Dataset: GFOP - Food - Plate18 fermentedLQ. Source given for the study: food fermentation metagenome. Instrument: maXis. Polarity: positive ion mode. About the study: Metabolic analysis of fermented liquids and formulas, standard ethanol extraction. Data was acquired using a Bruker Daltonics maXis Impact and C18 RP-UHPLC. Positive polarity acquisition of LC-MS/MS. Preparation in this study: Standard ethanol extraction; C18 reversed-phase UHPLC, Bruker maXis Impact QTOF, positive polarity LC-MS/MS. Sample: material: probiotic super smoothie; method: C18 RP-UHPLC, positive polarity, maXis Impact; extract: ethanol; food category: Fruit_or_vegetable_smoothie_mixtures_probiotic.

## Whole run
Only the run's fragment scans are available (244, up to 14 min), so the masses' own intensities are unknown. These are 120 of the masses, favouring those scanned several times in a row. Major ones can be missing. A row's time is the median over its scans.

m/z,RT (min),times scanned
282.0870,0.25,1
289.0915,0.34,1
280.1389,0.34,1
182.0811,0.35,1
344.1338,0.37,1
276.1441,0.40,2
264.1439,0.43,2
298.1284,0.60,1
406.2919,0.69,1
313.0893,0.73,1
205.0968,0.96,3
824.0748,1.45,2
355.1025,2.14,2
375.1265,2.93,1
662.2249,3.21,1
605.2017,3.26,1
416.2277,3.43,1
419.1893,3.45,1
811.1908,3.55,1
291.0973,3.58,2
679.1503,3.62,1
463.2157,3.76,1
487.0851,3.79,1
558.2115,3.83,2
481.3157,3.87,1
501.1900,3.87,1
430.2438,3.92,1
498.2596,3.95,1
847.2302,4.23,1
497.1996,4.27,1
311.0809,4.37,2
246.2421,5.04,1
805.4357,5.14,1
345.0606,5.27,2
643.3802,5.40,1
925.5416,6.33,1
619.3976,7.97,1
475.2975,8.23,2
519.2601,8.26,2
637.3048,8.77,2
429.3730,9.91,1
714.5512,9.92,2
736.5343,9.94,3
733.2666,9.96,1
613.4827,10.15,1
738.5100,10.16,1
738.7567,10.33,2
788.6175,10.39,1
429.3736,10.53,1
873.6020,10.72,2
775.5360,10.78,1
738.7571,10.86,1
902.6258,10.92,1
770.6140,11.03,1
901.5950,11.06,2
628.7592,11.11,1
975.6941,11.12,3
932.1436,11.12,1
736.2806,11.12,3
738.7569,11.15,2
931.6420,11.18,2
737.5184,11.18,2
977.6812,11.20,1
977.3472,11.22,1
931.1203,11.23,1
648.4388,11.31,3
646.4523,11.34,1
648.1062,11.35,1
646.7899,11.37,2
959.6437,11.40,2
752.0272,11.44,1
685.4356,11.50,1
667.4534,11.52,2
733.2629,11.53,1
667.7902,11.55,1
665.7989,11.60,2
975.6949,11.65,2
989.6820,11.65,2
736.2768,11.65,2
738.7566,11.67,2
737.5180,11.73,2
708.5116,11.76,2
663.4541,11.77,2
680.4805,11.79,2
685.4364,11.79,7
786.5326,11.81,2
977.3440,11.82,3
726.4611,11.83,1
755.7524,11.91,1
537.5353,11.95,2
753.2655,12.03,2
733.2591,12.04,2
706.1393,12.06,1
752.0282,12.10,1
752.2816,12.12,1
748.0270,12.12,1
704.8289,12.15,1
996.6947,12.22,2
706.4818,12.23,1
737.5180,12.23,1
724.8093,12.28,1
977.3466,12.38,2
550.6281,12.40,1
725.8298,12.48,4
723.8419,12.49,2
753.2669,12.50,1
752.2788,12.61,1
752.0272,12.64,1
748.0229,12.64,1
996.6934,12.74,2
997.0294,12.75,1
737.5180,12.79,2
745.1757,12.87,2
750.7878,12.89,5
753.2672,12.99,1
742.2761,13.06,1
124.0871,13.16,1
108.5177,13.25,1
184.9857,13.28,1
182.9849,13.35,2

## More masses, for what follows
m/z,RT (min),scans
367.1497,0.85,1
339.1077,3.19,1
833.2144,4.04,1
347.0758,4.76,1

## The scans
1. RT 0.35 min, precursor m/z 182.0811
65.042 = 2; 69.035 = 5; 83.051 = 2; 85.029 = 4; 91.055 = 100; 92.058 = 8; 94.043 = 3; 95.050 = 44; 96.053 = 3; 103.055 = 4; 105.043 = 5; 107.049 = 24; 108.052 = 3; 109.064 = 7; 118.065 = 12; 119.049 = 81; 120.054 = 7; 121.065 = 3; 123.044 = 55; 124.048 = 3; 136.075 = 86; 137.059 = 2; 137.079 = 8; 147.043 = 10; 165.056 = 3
[M+H]+, C9H11NO3, NC(Cc1ccc(O)cc1)C(=O)O, Tyrosine [level 2]. Belongs to Organic acids and derivatives / Carboxylic acids and derivatives.
Peaks:
91.055 C7H7+ benzyl/tropylium
95.050 C6H7O+ (*c1ccc(O)cc1)
103.055 C8H7+ (loss of CH5NO3)
107.049 C7H7O+ hydroxybenzyl
109.064 C7H9O+ (*Cc1ccc(O)cc1)
118.065 C8H8N+ (loss of CH2O2 + H2O)
119.049 C8H7O+ (loss of CH5NO2)
121.065 C8H9O+ (loss of CH3NO2)
123.044 C7H7O2+ (loss of C2H5NO)
136.075 C8H10NO+ tyrosine immonium
137.059 C8H9O2+ (loss of CH3NO)

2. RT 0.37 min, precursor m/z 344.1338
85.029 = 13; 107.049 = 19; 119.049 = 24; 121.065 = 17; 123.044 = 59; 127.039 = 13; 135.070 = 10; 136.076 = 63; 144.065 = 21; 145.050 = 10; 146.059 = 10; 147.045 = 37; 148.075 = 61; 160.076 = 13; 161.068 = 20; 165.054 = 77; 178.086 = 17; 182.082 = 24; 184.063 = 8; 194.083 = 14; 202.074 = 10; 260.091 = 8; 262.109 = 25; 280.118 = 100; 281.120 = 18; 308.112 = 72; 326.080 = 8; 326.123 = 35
[M+H]+ of C15H21NO8; probably N-Fructosyl tyrosine, O=C(O)C(Cc1ccc(O)cc1)NCC1(O)OC(CO)C(O)C1O or a near isomer. Confidence 0.80. Likely class: Carboxylic acids and derivatives.
Peaks:
85.029 C4H5O2+
107.049 C7H7O+
119.049 C8H7O+
121.065 C8H9O+
123.044 C7H7O2+
127.039 C6H7O3+
136.076 C8H10NO+
144.065 C6H10NO3+
145.050 C6H9O4+
147.045 C9H7O2+
148.075 C9H10NO+
160.076 C10H10NO+
165.054 C9H9O3+
178.086 C10H12NO2+
280.118 C14H18NO5+ (loss of CH2O2 + H2O)
308.112 C15H18NO6+ (loss of 2 H2O)
326.123 C15H20NO7+ (loss of H2O)
Possible structures for C15H21NO8 [M+H]+ (probability):
0.16 N-(1-deoxy-fructopyranos-1-yl)-tyrosine betaine, O=C(O)C(Cc1ccc(O)cc1)NCC1(O)OCC(O)C(O)C1O
0.16 N-Fructosyl tyrosine, O=C(O)C(Cc1ccc(O)cc1)NCC1(O)OC(CO)C(O)C1O
0.04 O=C(O)C(Cc1ccc(O)cc1)NCC(=O)C(O)C(O)C(O)CO
0.64 none of these

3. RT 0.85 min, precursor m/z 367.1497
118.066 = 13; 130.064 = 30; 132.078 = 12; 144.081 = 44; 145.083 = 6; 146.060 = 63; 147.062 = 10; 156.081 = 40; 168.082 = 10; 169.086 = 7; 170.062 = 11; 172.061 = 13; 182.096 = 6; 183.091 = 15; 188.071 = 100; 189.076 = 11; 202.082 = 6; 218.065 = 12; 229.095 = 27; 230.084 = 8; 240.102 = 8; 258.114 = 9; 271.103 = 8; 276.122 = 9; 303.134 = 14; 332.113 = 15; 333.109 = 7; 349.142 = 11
Likely 1-beta-D-Glucopyranosyl-L-tryptophan, NC(Cc1cn(C2OC(CO)C(O)C(O)C2O)c2ccccc12)C(=O)O (C17H22N2O7, [M+H]+). Confidence 0.71. Likely class: Nucleoside and nucleotide analogues.
Peaks:
144.081 C10H10N+
146.060 C9H8NO+
156.081 C11H10N+
168.082 C12H10N+
169.086 C9H13O3+
172.061 C7H10NO4+
188.071 C11H10NO2+
218.065 C8H12NO6+
229.095 C10H15NO5+•
240.102 C15H14NO2+
303.134 C16H19N2O4+ (loss of CH2O2 + H2O)
332.113 C17H18NO6+ (loss of H2O + NH3)
333.109 C16H17N2O6+
Possible structures for C17H22N2O7 [M+H]+ (probability):
0.71 1-beta-D-Glucopyranosyl-L-tryptophan, NC(Cc1cn(C2OC(CO)C(O)C(O)C2O)c2ccccc12)C(=O)O
0.09 Tryptophan 2-C-mannoside, NC(Cc1c(C2OC(CO)C(O)C(O)C2O)[nH]c2ccccc12)C(=O)O
0.20 none of these

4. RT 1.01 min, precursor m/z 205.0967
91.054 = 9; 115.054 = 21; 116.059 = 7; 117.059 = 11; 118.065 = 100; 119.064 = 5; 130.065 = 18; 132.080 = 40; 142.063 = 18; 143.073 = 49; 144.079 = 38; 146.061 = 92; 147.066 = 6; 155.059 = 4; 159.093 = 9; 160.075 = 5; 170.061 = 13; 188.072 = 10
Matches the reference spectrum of Tryptophan. Formula C11H12N2O2, ion [M+H]+, structure C(=O)(O)C(N)Cc1c[nH]c2ccccc12. Belongs to Indoles and derivatives.
Peaks:
91.054 C7H7+
115.054 C9H7+ (loss of C2H6N2O2)
118.065 C8H8N+ (*c1c[nH]c2ccccc12)
130.065 C9H8N+ indolylmethyl (quinolinium)
132.080 C9H10N+ (*Cc1c[nH]c2ccccc12)
143.073 C10H9N+•
146.061 C9H8NO+ (loss of C2H5NO)
159.093 C10H11N2+ tryptophan immonium
170.061 C11H8NO+ (loss of H2O + NH3)
188.072 C11H10NO2+ (loss of NH3)

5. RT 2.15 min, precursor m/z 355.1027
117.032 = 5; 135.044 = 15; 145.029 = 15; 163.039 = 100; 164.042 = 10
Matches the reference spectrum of Chlorogenic Acid. Formula C16H18O9, ion [M+H]+, structure O=C(C=Cc1ccc(O)c(O)c1)OC1CC(O)(C(=O)O)CC(O)C1O. Alternative with the same formula: Cryptochlorogenic acid (O=C(C=Cc1ccc(O)c(O)c1)OC1C(O)CC(O)(C(=O)O)CC1O). Class: Organic oxygen compounds / Organooxygen compounds.
Peaks:
135.044 C8H7O2+
145.029 C9H5O2+
163.039 C9H7O3+

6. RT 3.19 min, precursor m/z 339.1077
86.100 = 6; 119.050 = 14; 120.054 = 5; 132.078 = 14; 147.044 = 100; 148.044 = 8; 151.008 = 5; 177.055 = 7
Tentatively 4-P-Coumaroylquinic acid, O=C(C=Cc1ccc(O)cc1)OC1C(O)CC(O)(C(=O)O)CC1O or a related isomer (C16H18O8, [M+H]+). Confidence 0.57.
Peaks:
147.044 C9H7O2+
177.055 C10H9O3+

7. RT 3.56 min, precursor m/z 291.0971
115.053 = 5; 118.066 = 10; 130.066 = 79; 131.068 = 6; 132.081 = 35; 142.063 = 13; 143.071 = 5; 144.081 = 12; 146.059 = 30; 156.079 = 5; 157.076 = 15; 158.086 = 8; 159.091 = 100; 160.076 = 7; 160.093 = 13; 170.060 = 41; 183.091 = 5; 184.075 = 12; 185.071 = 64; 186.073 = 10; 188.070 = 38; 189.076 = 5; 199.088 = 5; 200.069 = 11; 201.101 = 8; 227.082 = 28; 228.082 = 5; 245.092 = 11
Tentatively Malonyltryptophan, O=C(O)CC(=O)NC(Cc1c[nH]c2ccccc12)C(=O)O (C14H14N2O5, [M+H]+). Confidence 0.67. Likely class: Carboxylic acids and derivatives.
Peaks:
118.066 C8H8N+
130.066 C9H8N+
132.081 C9H10N+
143.071 C7H11O3+
144.081 C10H10N+
157.076 C10H9N2+
159.091 C10H11N2+
160.076 C10H10NO+
170.060 C11H8NO+
184.075 C12H10NO+
185.071 C11H9N2O+
188.070 C11H10NO2+
227.082 C13H11N2O2+ (loss of CH2O2 + H2O)
245.092 C13H13N2O3+ (loss of CH2O2)
Possible structures for C14H14N2O5 [M+H]+ (probability):
0.67 Malonyltryptophan, O=C(O)CC(=O)NC(Cc1c[nH]c2ccccc12)C(=O)O
0.33 none of these

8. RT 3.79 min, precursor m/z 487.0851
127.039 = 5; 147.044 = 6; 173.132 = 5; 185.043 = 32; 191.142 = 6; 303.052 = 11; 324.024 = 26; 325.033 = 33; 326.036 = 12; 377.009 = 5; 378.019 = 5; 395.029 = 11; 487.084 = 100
[M+Na]+ of C21H20O12; probably Hyperoside, O=c1c(OC2OC(CO)C(O)C(O)C2O)c(-c2ccc(O)c(O)c2)oc2cc(O)cc(O)c12 or a near isomer. Confidence 0.89. Likely class: Flavonoids.
Peaks:
127.039 C6H7O3+
147.044 C9H7O2+
173.132 C13H17+
185.043 C6H10NaO5+
324.024 C15H9NaO7+•
325.033 C15H10NaO7+
378.019 C14H11NaO11+•
487.084 C21H20NaO12+ (precursor)
Possible structures for C21H20O12 [M+Na]+ (probability):
0.38 Hyperoside, O=c1c(OC2OC(CO)C(O)C(O)C2O)c(-c2ccc(O)c(O)c2)oc2cc(O)cc(O)c12
0.04 Spiraeoside, O=c1c(O)c(-c2ccc(OC3OC(CO)C(O)C(O)C3O)c(O)c2)oc2cc(O)cc(O)c12
0.58 none of these

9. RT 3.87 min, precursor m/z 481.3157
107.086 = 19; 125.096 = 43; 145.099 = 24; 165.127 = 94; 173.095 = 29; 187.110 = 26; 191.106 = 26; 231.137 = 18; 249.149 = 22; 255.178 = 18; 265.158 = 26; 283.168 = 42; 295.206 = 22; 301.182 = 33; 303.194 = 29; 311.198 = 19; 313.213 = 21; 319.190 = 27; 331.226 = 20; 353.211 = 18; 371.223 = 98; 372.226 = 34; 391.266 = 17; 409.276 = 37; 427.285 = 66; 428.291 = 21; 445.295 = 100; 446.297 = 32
[M+H]+ of C27H44O7; probably Ecdysterone, CC(C)(O)CCC(O)C(C)(O)C1CCC2(O)C3=CC(=O)C4CC(O)C(O)CC4(C)C3CCC12C or a near isomer.

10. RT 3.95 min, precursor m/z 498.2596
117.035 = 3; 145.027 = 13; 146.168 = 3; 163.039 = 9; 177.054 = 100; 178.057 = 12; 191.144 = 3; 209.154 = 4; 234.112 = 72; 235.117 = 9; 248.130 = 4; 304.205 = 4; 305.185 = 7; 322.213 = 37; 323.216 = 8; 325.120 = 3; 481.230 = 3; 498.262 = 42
Level 2: Di-feruloyl-spermidine | C27H35N3O6 | [M+H]+ | C(CCCNCCCNC(=O)C=Cc1ccc(O)c(OC)c1)NC(=O)C=Cc1ccc(O)c(OC)c1. Belongs to Benzenoids / Phenols.
Peaks:
177.054 C10H9O3+ feruloyl acylium
234.112 C13H16NO3+ (*CCCNC(=O)C=Cc1ccc(O)c(OC)c1)
322.213 C17H28N3O3+
498.262 C27H36N3O6+ (precursor)

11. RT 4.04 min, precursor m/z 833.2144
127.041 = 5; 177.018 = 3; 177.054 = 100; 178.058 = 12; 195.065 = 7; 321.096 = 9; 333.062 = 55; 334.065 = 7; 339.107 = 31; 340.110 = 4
Tentatively COc1cc(C=CC(=O)OC2C(OCC3OC(Oc4c(-c5ccc(O)c(O)c5)oc5cc(O)c(OC)c(O)c5c4=O)C(O)C(O)C3O)OC(CO)C(O)C2O)ccc1O or a related isomer (C38H40O21, [M+H]+). Confidence 0.53. Likely class: Flavonoids.
Peaks:
177.054 C10H9O3+
195.065 C10H11O4+
321.096 C16H17O7+
339.107 C16H19O8+
Possible structures for C38H40O21 [M+H]+ (probability):
0.15 COc1cc(C=CC(=O)OC2C(OCC3OC(Oc4c(-c5ccc(O)c(O)c5)oc5cc(O)c(OC)c(O)c5c4=O)C(O)C(O)C3O)OC(CO)C(O)C2O)ccc1O
0.04 COc1cc(C=CC(=O)OC2C(OC3C(Oc4c(-c5ccc(O)c(O)c5)oc5cc(O)c(OC)c(O)c5c4=O)OC(CO)C(O)C3O)OC(CO)C(O)C2O)ccc1O (in silico)
0.81 none of these

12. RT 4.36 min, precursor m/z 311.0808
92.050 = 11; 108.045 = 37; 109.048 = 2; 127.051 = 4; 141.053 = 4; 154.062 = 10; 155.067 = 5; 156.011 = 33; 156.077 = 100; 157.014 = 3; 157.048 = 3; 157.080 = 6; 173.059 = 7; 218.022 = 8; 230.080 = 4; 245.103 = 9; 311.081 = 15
Likely Sulfadimethoxine, COc1cc(NS(=O)(=O)c2ccc(N)cc2)nc(OC)n1 (C12H14N4O4S, [M+H]+). Confidence 0.79. Likely class: Benzene and substituted derivatives.
Peaks:
92.050 C6H6N+ (*c1ccc(N)cc1)
108.045 C6H6NO+
127.051 C5H7N2O2+
154.062 C8H10O3+•
156.011 C6H6NO2S+ (*S(=O)(=O)c1ccc(N)cc1)
156.077 C6H10N3O2+ (*Nc1cc(OC)nc(OC)n1)
218.022 C6H8N3O4S+ (*S(=O)(=O)Nc1cc(OC)nc(OC)n1)
245.103 C12H13N4O2+ (loss of H2O2S)
311.081 C12H15N4O4S+ (precursor)
Possible structures for C12H14N4O4S [M+H]+ (probability):
0.79 Sulfadimethoxine, COc1cc(NS(=O)(=O)c2ccc(N)cc2)nc(OC)n1
0.09 sulphamoprine, COc1cc(OC)nc(NS(=O)(=O)c2ccc(N)cc2)n1
0.05 Sulfadoxine, COc1ncnc(NS(=O)(=O)c2ccc(N)cc2)c1OC
0.07 none of these

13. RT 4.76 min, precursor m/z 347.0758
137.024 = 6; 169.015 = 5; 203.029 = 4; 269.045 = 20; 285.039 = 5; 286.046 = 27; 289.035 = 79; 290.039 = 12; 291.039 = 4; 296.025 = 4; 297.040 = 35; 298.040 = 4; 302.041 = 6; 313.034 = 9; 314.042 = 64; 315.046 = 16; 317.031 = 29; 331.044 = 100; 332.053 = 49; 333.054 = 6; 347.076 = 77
Axillarin, C17H14O8, [M+H]+, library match (level 2). SMILES COc1c(O)cc2oc(-c3ccc(O)c(O)c3)c(OC)c(=O)c2c1O. Class: Phenylpropanoids and polyketides > Flavonoids.
Peaks:
137.024 C7H5O3+
269.045 C15H9O5+ (loss of C2H6O3)
285.039 C15H9O6+ (loss of C2H6O2)
289.035 C14H9O7+ (loss of C3H6O)
297.040 C16H9O6+
313.034 C16H9O7+
314.042 C16H10O7+•
331.044 C16H11O8+ (loss of CH4)
332.053 C16H12O8+•
347.076 C17H15O8+ (precursor)

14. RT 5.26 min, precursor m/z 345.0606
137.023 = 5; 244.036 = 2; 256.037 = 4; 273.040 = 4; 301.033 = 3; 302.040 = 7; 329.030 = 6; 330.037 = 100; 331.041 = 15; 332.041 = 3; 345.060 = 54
Likely formula C17H12O8 ([M+H]+, ion C17H13O8+). Confidence 0.98. Likely class: Flavonoids.
Peaks:
137.023 C7H5O3+
273.040 C14H9O6+ (loss of C3H4O2)
329.030 C16H9O8+ (loss of CH4)
330.037 C16H10O8+•
345.060 C17H13O8+ (precursor)
Possible structures for C17H12O8 [M+H]+ (probability):
0.48 5,3',4'-Trihydroxy-3-methoxy-6,7-methylenedioxyflavone, COc1c(-c2ccc(O)c(O)c2)oc2cc3c(c(O)c2c1=O)OCO3
0.06 Wharangin, COc1c(-c2ccc(O)c(O)c2)oc2c3c(cc(O)c2c1=O)OCO3
0.46 none of these

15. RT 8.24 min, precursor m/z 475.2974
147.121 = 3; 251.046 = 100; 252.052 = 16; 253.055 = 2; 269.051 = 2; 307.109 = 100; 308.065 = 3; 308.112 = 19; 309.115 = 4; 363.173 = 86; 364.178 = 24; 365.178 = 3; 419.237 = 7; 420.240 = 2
Likely formula C28H43O4P ([M+H]+, ion C28H44O4P+). Confidence 0.90. Likely class: Organic phosphoric acids and derivatives.
Peaks:
251.046 C12H12O4P+
307.109 C16H20O4P+
363.173 C20H28O4P+

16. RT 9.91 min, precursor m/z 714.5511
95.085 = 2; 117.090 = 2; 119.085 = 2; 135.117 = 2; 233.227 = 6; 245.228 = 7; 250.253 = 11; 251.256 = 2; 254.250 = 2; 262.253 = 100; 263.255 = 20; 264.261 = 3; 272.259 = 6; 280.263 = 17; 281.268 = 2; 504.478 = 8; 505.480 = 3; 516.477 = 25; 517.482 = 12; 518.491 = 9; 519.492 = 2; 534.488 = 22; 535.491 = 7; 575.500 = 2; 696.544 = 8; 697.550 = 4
Tentatively the lipid HexCer 34:2;O3 (C40H75NO9, [M+H]+). Confidence 0.53.
Peaks:
233.227 C17H29+
250.253 C17H32N+
262.253 C18H32N+
272.259 C16H34NO2+
280.263 C18H34NO+
504.478 C33H62NO2+
516.477 C34H62NO2+
534.488 C34H64NO3+

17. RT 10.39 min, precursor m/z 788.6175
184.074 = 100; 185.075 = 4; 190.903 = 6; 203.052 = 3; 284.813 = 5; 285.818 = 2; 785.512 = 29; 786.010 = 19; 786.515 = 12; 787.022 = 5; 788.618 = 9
Level 3: PC 36:1 | C44H86NO8P | [M+H]+.
Peaks:
184.074 C5H15NO4P+
788.618 C44H87NO8P+ (precursor)

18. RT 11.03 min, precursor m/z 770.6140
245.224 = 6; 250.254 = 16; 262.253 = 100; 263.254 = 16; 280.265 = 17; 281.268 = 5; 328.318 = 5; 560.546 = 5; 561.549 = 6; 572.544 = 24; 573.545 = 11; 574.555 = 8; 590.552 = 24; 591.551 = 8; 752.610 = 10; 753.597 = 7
[M+H]+ of HexCer 38:2;O3, C44H83NO9. Confidence 0.99.
Peaks:
262.253 C18H32N+
574.555 C38H72NO2+
590.552 C38H72NO3+
591.551 C42H71O+

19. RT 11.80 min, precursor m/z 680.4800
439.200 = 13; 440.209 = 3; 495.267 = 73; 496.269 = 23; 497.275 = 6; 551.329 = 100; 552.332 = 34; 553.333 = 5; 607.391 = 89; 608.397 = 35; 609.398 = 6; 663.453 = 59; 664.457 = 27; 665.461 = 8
Likely Tris(2,4-di-tert-butylphenyl)phosphate, CC(C)(C)c1ccc(OP(=O)(Oc2ccc(C(C)(C)C)cc2C(C)(C)C)Oc2ccc(C(C)(C)C)cc2C(C)(C)C)c(C(C)(C)C)c1 (C42H63O4P, [M+NH4]+). Confidence 0.80. Likely class: Organic phosphoric acids and derivatives.
Peaks:
495.267 C30H40O4P+
551.329 C34H48O4P+
607.391 C38H56O4P+ (loss of C4H11N)
663.453 C42H64O4P+ (loss of NH3)
Possible structures for C42H63O4P [M+NH4]+ (probability):
0.80 Tris(2,4-di-tert-butylphenyl)phosphate, CC(C)(C)c1ccc(OP(=O)(Oc2ccc(C(C)(C)C)cc2C(C)(C)C)Oc2ccc(C(C)(C)C)cc2C(C)(C)C)c(C(C)(C)C)c1
0.20 none of these

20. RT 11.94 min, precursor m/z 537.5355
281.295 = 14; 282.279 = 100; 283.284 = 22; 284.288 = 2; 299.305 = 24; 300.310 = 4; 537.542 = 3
Tentatively N-[2-(hexadecanoylamino)ethyl]hexadecanamide, CCCCCCCCCCCCCCCC(=O)NCCNC(=O)CCCCCCCCCCCCCCC or a related isomer (C34H68N2O2, [M+H]+). Confidence 0.68. Likely class: Fatty Acyls.
Peaks:
281.295 C18H37N2+
282.279 C18H36NO+

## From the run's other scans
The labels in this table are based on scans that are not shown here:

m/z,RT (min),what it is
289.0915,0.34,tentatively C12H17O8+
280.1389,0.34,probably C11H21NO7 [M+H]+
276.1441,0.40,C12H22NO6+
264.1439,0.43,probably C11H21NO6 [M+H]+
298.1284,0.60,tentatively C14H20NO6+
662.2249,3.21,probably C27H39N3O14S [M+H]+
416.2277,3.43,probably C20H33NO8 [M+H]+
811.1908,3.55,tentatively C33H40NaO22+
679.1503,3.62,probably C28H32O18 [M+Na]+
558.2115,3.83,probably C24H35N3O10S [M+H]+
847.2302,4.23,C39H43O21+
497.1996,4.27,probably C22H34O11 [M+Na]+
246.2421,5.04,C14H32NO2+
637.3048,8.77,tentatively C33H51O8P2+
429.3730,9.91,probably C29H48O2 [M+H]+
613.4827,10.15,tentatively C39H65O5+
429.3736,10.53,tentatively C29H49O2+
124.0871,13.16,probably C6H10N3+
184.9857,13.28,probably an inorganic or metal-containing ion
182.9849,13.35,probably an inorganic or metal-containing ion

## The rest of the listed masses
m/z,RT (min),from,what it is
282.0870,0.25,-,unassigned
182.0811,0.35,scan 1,"putatively Tyrosine, C9H11NO3 [M+H]+"
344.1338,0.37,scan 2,"likely N-Fructosyl tyrosine or an isomer, C15H21NO8 [M+H]+"
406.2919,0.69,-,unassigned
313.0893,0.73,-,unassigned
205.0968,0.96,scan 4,"putatively Tryptophan, C11H12N2O2 [M+H]+"
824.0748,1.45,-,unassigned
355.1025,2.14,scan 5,"putatively Chlorogenic Acid or an isomer, C16H18O9 [M+H]+"
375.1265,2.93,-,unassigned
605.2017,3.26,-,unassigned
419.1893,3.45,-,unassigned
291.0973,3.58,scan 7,"tentatively Malonyltryptophan, C14H14N2O5 [M+H]+"
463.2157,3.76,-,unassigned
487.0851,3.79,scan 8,"likely Hyperoside or an isomer, C21H20O12 [M+Na]+"
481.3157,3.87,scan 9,"likely Ecdysterone or an isomer, C27H44O7 [M+H]+"
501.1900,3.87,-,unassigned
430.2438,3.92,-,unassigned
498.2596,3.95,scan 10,"putatively Di-feruloyl-spermidine, C27H35N3O6 [M+H]+"
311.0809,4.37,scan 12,"likely Sulfadimethoxine, C12H14N4O4S [M+H]+, often an added standard"
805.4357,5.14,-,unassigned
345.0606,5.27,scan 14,probably C17H12O8 [M+H]+
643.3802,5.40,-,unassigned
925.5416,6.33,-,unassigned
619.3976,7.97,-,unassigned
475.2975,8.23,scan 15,probably C28H43O4P [M+H]+
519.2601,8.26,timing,probably [M+2Na-H]+ of the molecule that gives 475.2975 (C28H43O4P)
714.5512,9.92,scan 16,"tentatively HexCer 34:2;O3, C40H75NO9 [M+H]+"
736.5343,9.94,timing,probably [M+Na]+ of the molecule that gives 714.5512 (tentatively HexCer 34:2;O3)
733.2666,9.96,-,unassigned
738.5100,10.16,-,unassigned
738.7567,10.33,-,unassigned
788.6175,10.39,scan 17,"PC 36:1, C44H86NO8P [M+H]+"
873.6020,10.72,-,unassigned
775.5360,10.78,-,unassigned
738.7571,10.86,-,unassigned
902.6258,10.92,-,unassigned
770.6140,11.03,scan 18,"HexCer 38:2;O3, C44H83NO9 [M+H]+"
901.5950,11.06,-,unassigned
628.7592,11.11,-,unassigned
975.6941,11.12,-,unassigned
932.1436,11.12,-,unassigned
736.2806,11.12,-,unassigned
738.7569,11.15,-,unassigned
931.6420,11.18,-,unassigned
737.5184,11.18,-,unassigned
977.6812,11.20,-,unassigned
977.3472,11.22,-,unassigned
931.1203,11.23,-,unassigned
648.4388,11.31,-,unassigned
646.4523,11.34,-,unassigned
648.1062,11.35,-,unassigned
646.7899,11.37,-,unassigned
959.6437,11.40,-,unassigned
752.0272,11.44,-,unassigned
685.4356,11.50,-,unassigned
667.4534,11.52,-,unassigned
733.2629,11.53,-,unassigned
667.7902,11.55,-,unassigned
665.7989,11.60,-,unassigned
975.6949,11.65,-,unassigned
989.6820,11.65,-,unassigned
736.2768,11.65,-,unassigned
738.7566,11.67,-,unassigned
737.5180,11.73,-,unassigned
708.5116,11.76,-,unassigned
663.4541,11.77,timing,"probably [M+H]+ of the molecule that gives 680.4805 (likely Tris(2,4-di-tert-butylphenyl)phosphate), usually a lab contaminant"
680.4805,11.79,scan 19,"likely Tris(2,4-di-tert-butylphenyl)phosphate, C42H63O4P [M+NH4]+, usually a lab contaminant"
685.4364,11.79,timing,"probably [M+Na]+ of the molecule that gives 680.4805 (likely Tris(2,4-di-tert-butylphenyl)phosphate), usually a lab contaminant"
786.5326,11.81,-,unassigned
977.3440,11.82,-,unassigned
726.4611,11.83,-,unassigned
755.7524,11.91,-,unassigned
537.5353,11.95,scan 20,"tentatively N-[2-(hexadecanoylamino)ethyl]hexadecanamide or an isomer, C34H68N2O2 [M+H]+, usually a lab contaminant"
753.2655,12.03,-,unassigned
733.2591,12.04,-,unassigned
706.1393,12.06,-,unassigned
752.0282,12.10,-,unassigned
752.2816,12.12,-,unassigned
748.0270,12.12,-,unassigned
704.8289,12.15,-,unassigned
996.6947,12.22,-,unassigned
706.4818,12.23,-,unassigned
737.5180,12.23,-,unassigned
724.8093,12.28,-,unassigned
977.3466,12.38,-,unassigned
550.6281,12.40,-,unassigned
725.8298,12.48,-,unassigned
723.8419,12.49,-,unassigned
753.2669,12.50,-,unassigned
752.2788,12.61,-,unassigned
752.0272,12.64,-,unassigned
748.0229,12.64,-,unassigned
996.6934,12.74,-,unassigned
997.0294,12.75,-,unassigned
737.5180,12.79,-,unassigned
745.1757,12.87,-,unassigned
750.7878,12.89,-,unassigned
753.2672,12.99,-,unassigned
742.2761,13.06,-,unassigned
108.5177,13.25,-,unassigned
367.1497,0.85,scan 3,"likely 1-beta-D-Glucopyranosyl-L-tryptophan, C17H22N2O7 [M+H]+"
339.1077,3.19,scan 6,"tentatively 4-P-Coumaroylquinic acid or an isomer, C16H18O8 [M+H]+"
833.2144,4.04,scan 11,"tentatively COc1cc(C=CC(=O)OC2C(OCC3OC(Oc4c(-c5ccc(O)c(O)c5)oc5cc(O)c(OC)c(O)c5c4=O)C(O)C(O)C3O)OC(CO)C(O)C2O)ccc1O or an isomer, C38H40O21 [M+H]+"
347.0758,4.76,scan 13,"putatively Axillarin, C17H14O8 [M+H]+"

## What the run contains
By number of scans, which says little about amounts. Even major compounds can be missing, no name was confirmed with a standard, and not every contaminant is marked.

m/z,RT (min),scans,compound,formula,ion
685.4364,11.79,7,"likely Tris(2,4-di-tert-butylphenyl)phosphate, usually a lab contaminant",C42H63O4P,probably [M+Na]+
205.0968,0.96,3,putatively Tryptophan,C11H12N2O2,[M+H]+
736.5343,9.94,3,tentatively HexCer 34:2;O3,C40H75NO9,probably [M+Na]+
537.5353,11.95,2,"tentatively N-[2-(hexadecanoylamino)ethyl]hexadecanamide or an isomer, usually a lab contaminant",C34H68N2O2,[M+H]+
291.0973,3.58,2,tentatively Malonyltryptophan,C14H14N2O5,[M+H]+
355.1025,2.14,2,putatively Chlorogenic Acid or an isomer,C16H18O9,[M+H]+
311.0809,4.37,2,"likely Sulfadimethoxine, often an added standard",C12H14N4O4S,[M+H]+
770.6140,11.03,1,HexCer 38:2;O3,C44H83NO9,[M+H]+
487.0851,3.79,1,likely Hyperoside or an isomer,C21H20O12,[M+Na]+
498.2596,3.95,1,putatively Di-feruloyl-spermidine,C27H35N3O6,[M+H]+
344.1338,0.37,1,likely N-Fructosyl tyrosine or an isomer,C15H21NO8,[M+H]+
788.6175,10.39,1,PC 36:1,C44H86NO8P,[M+H]+
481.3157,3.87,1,likely Ecdysterone or an isomer,C27H44O7,[M+H]+
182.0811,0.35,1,putatively Tyrosine,C9H11NO3,[M+H]+
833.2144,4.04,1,tentatively COc1cc(C=CC(=O)OC2C(OCC3OC(Oc4c(-c5ccc(O)c(O)c5)oc5cc(O)c(OC)c(O)c5c4=O)C(O)C(O)C3O)OC(CO)C(O)C2O)ccc1O or an isomer,C38H40O21,[M+H]+
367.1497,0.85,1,likely 1-beta-D-Glucopyranosyl-L-tryptophan,C17H22N2O7,[M+H]+
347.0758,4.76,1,putatively Axillarin,C17H14O8,[M+H]+
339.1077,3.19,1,tentatively 4-P-Coumaroylquinic acid or an isomer,C16H18O8,[M+H]+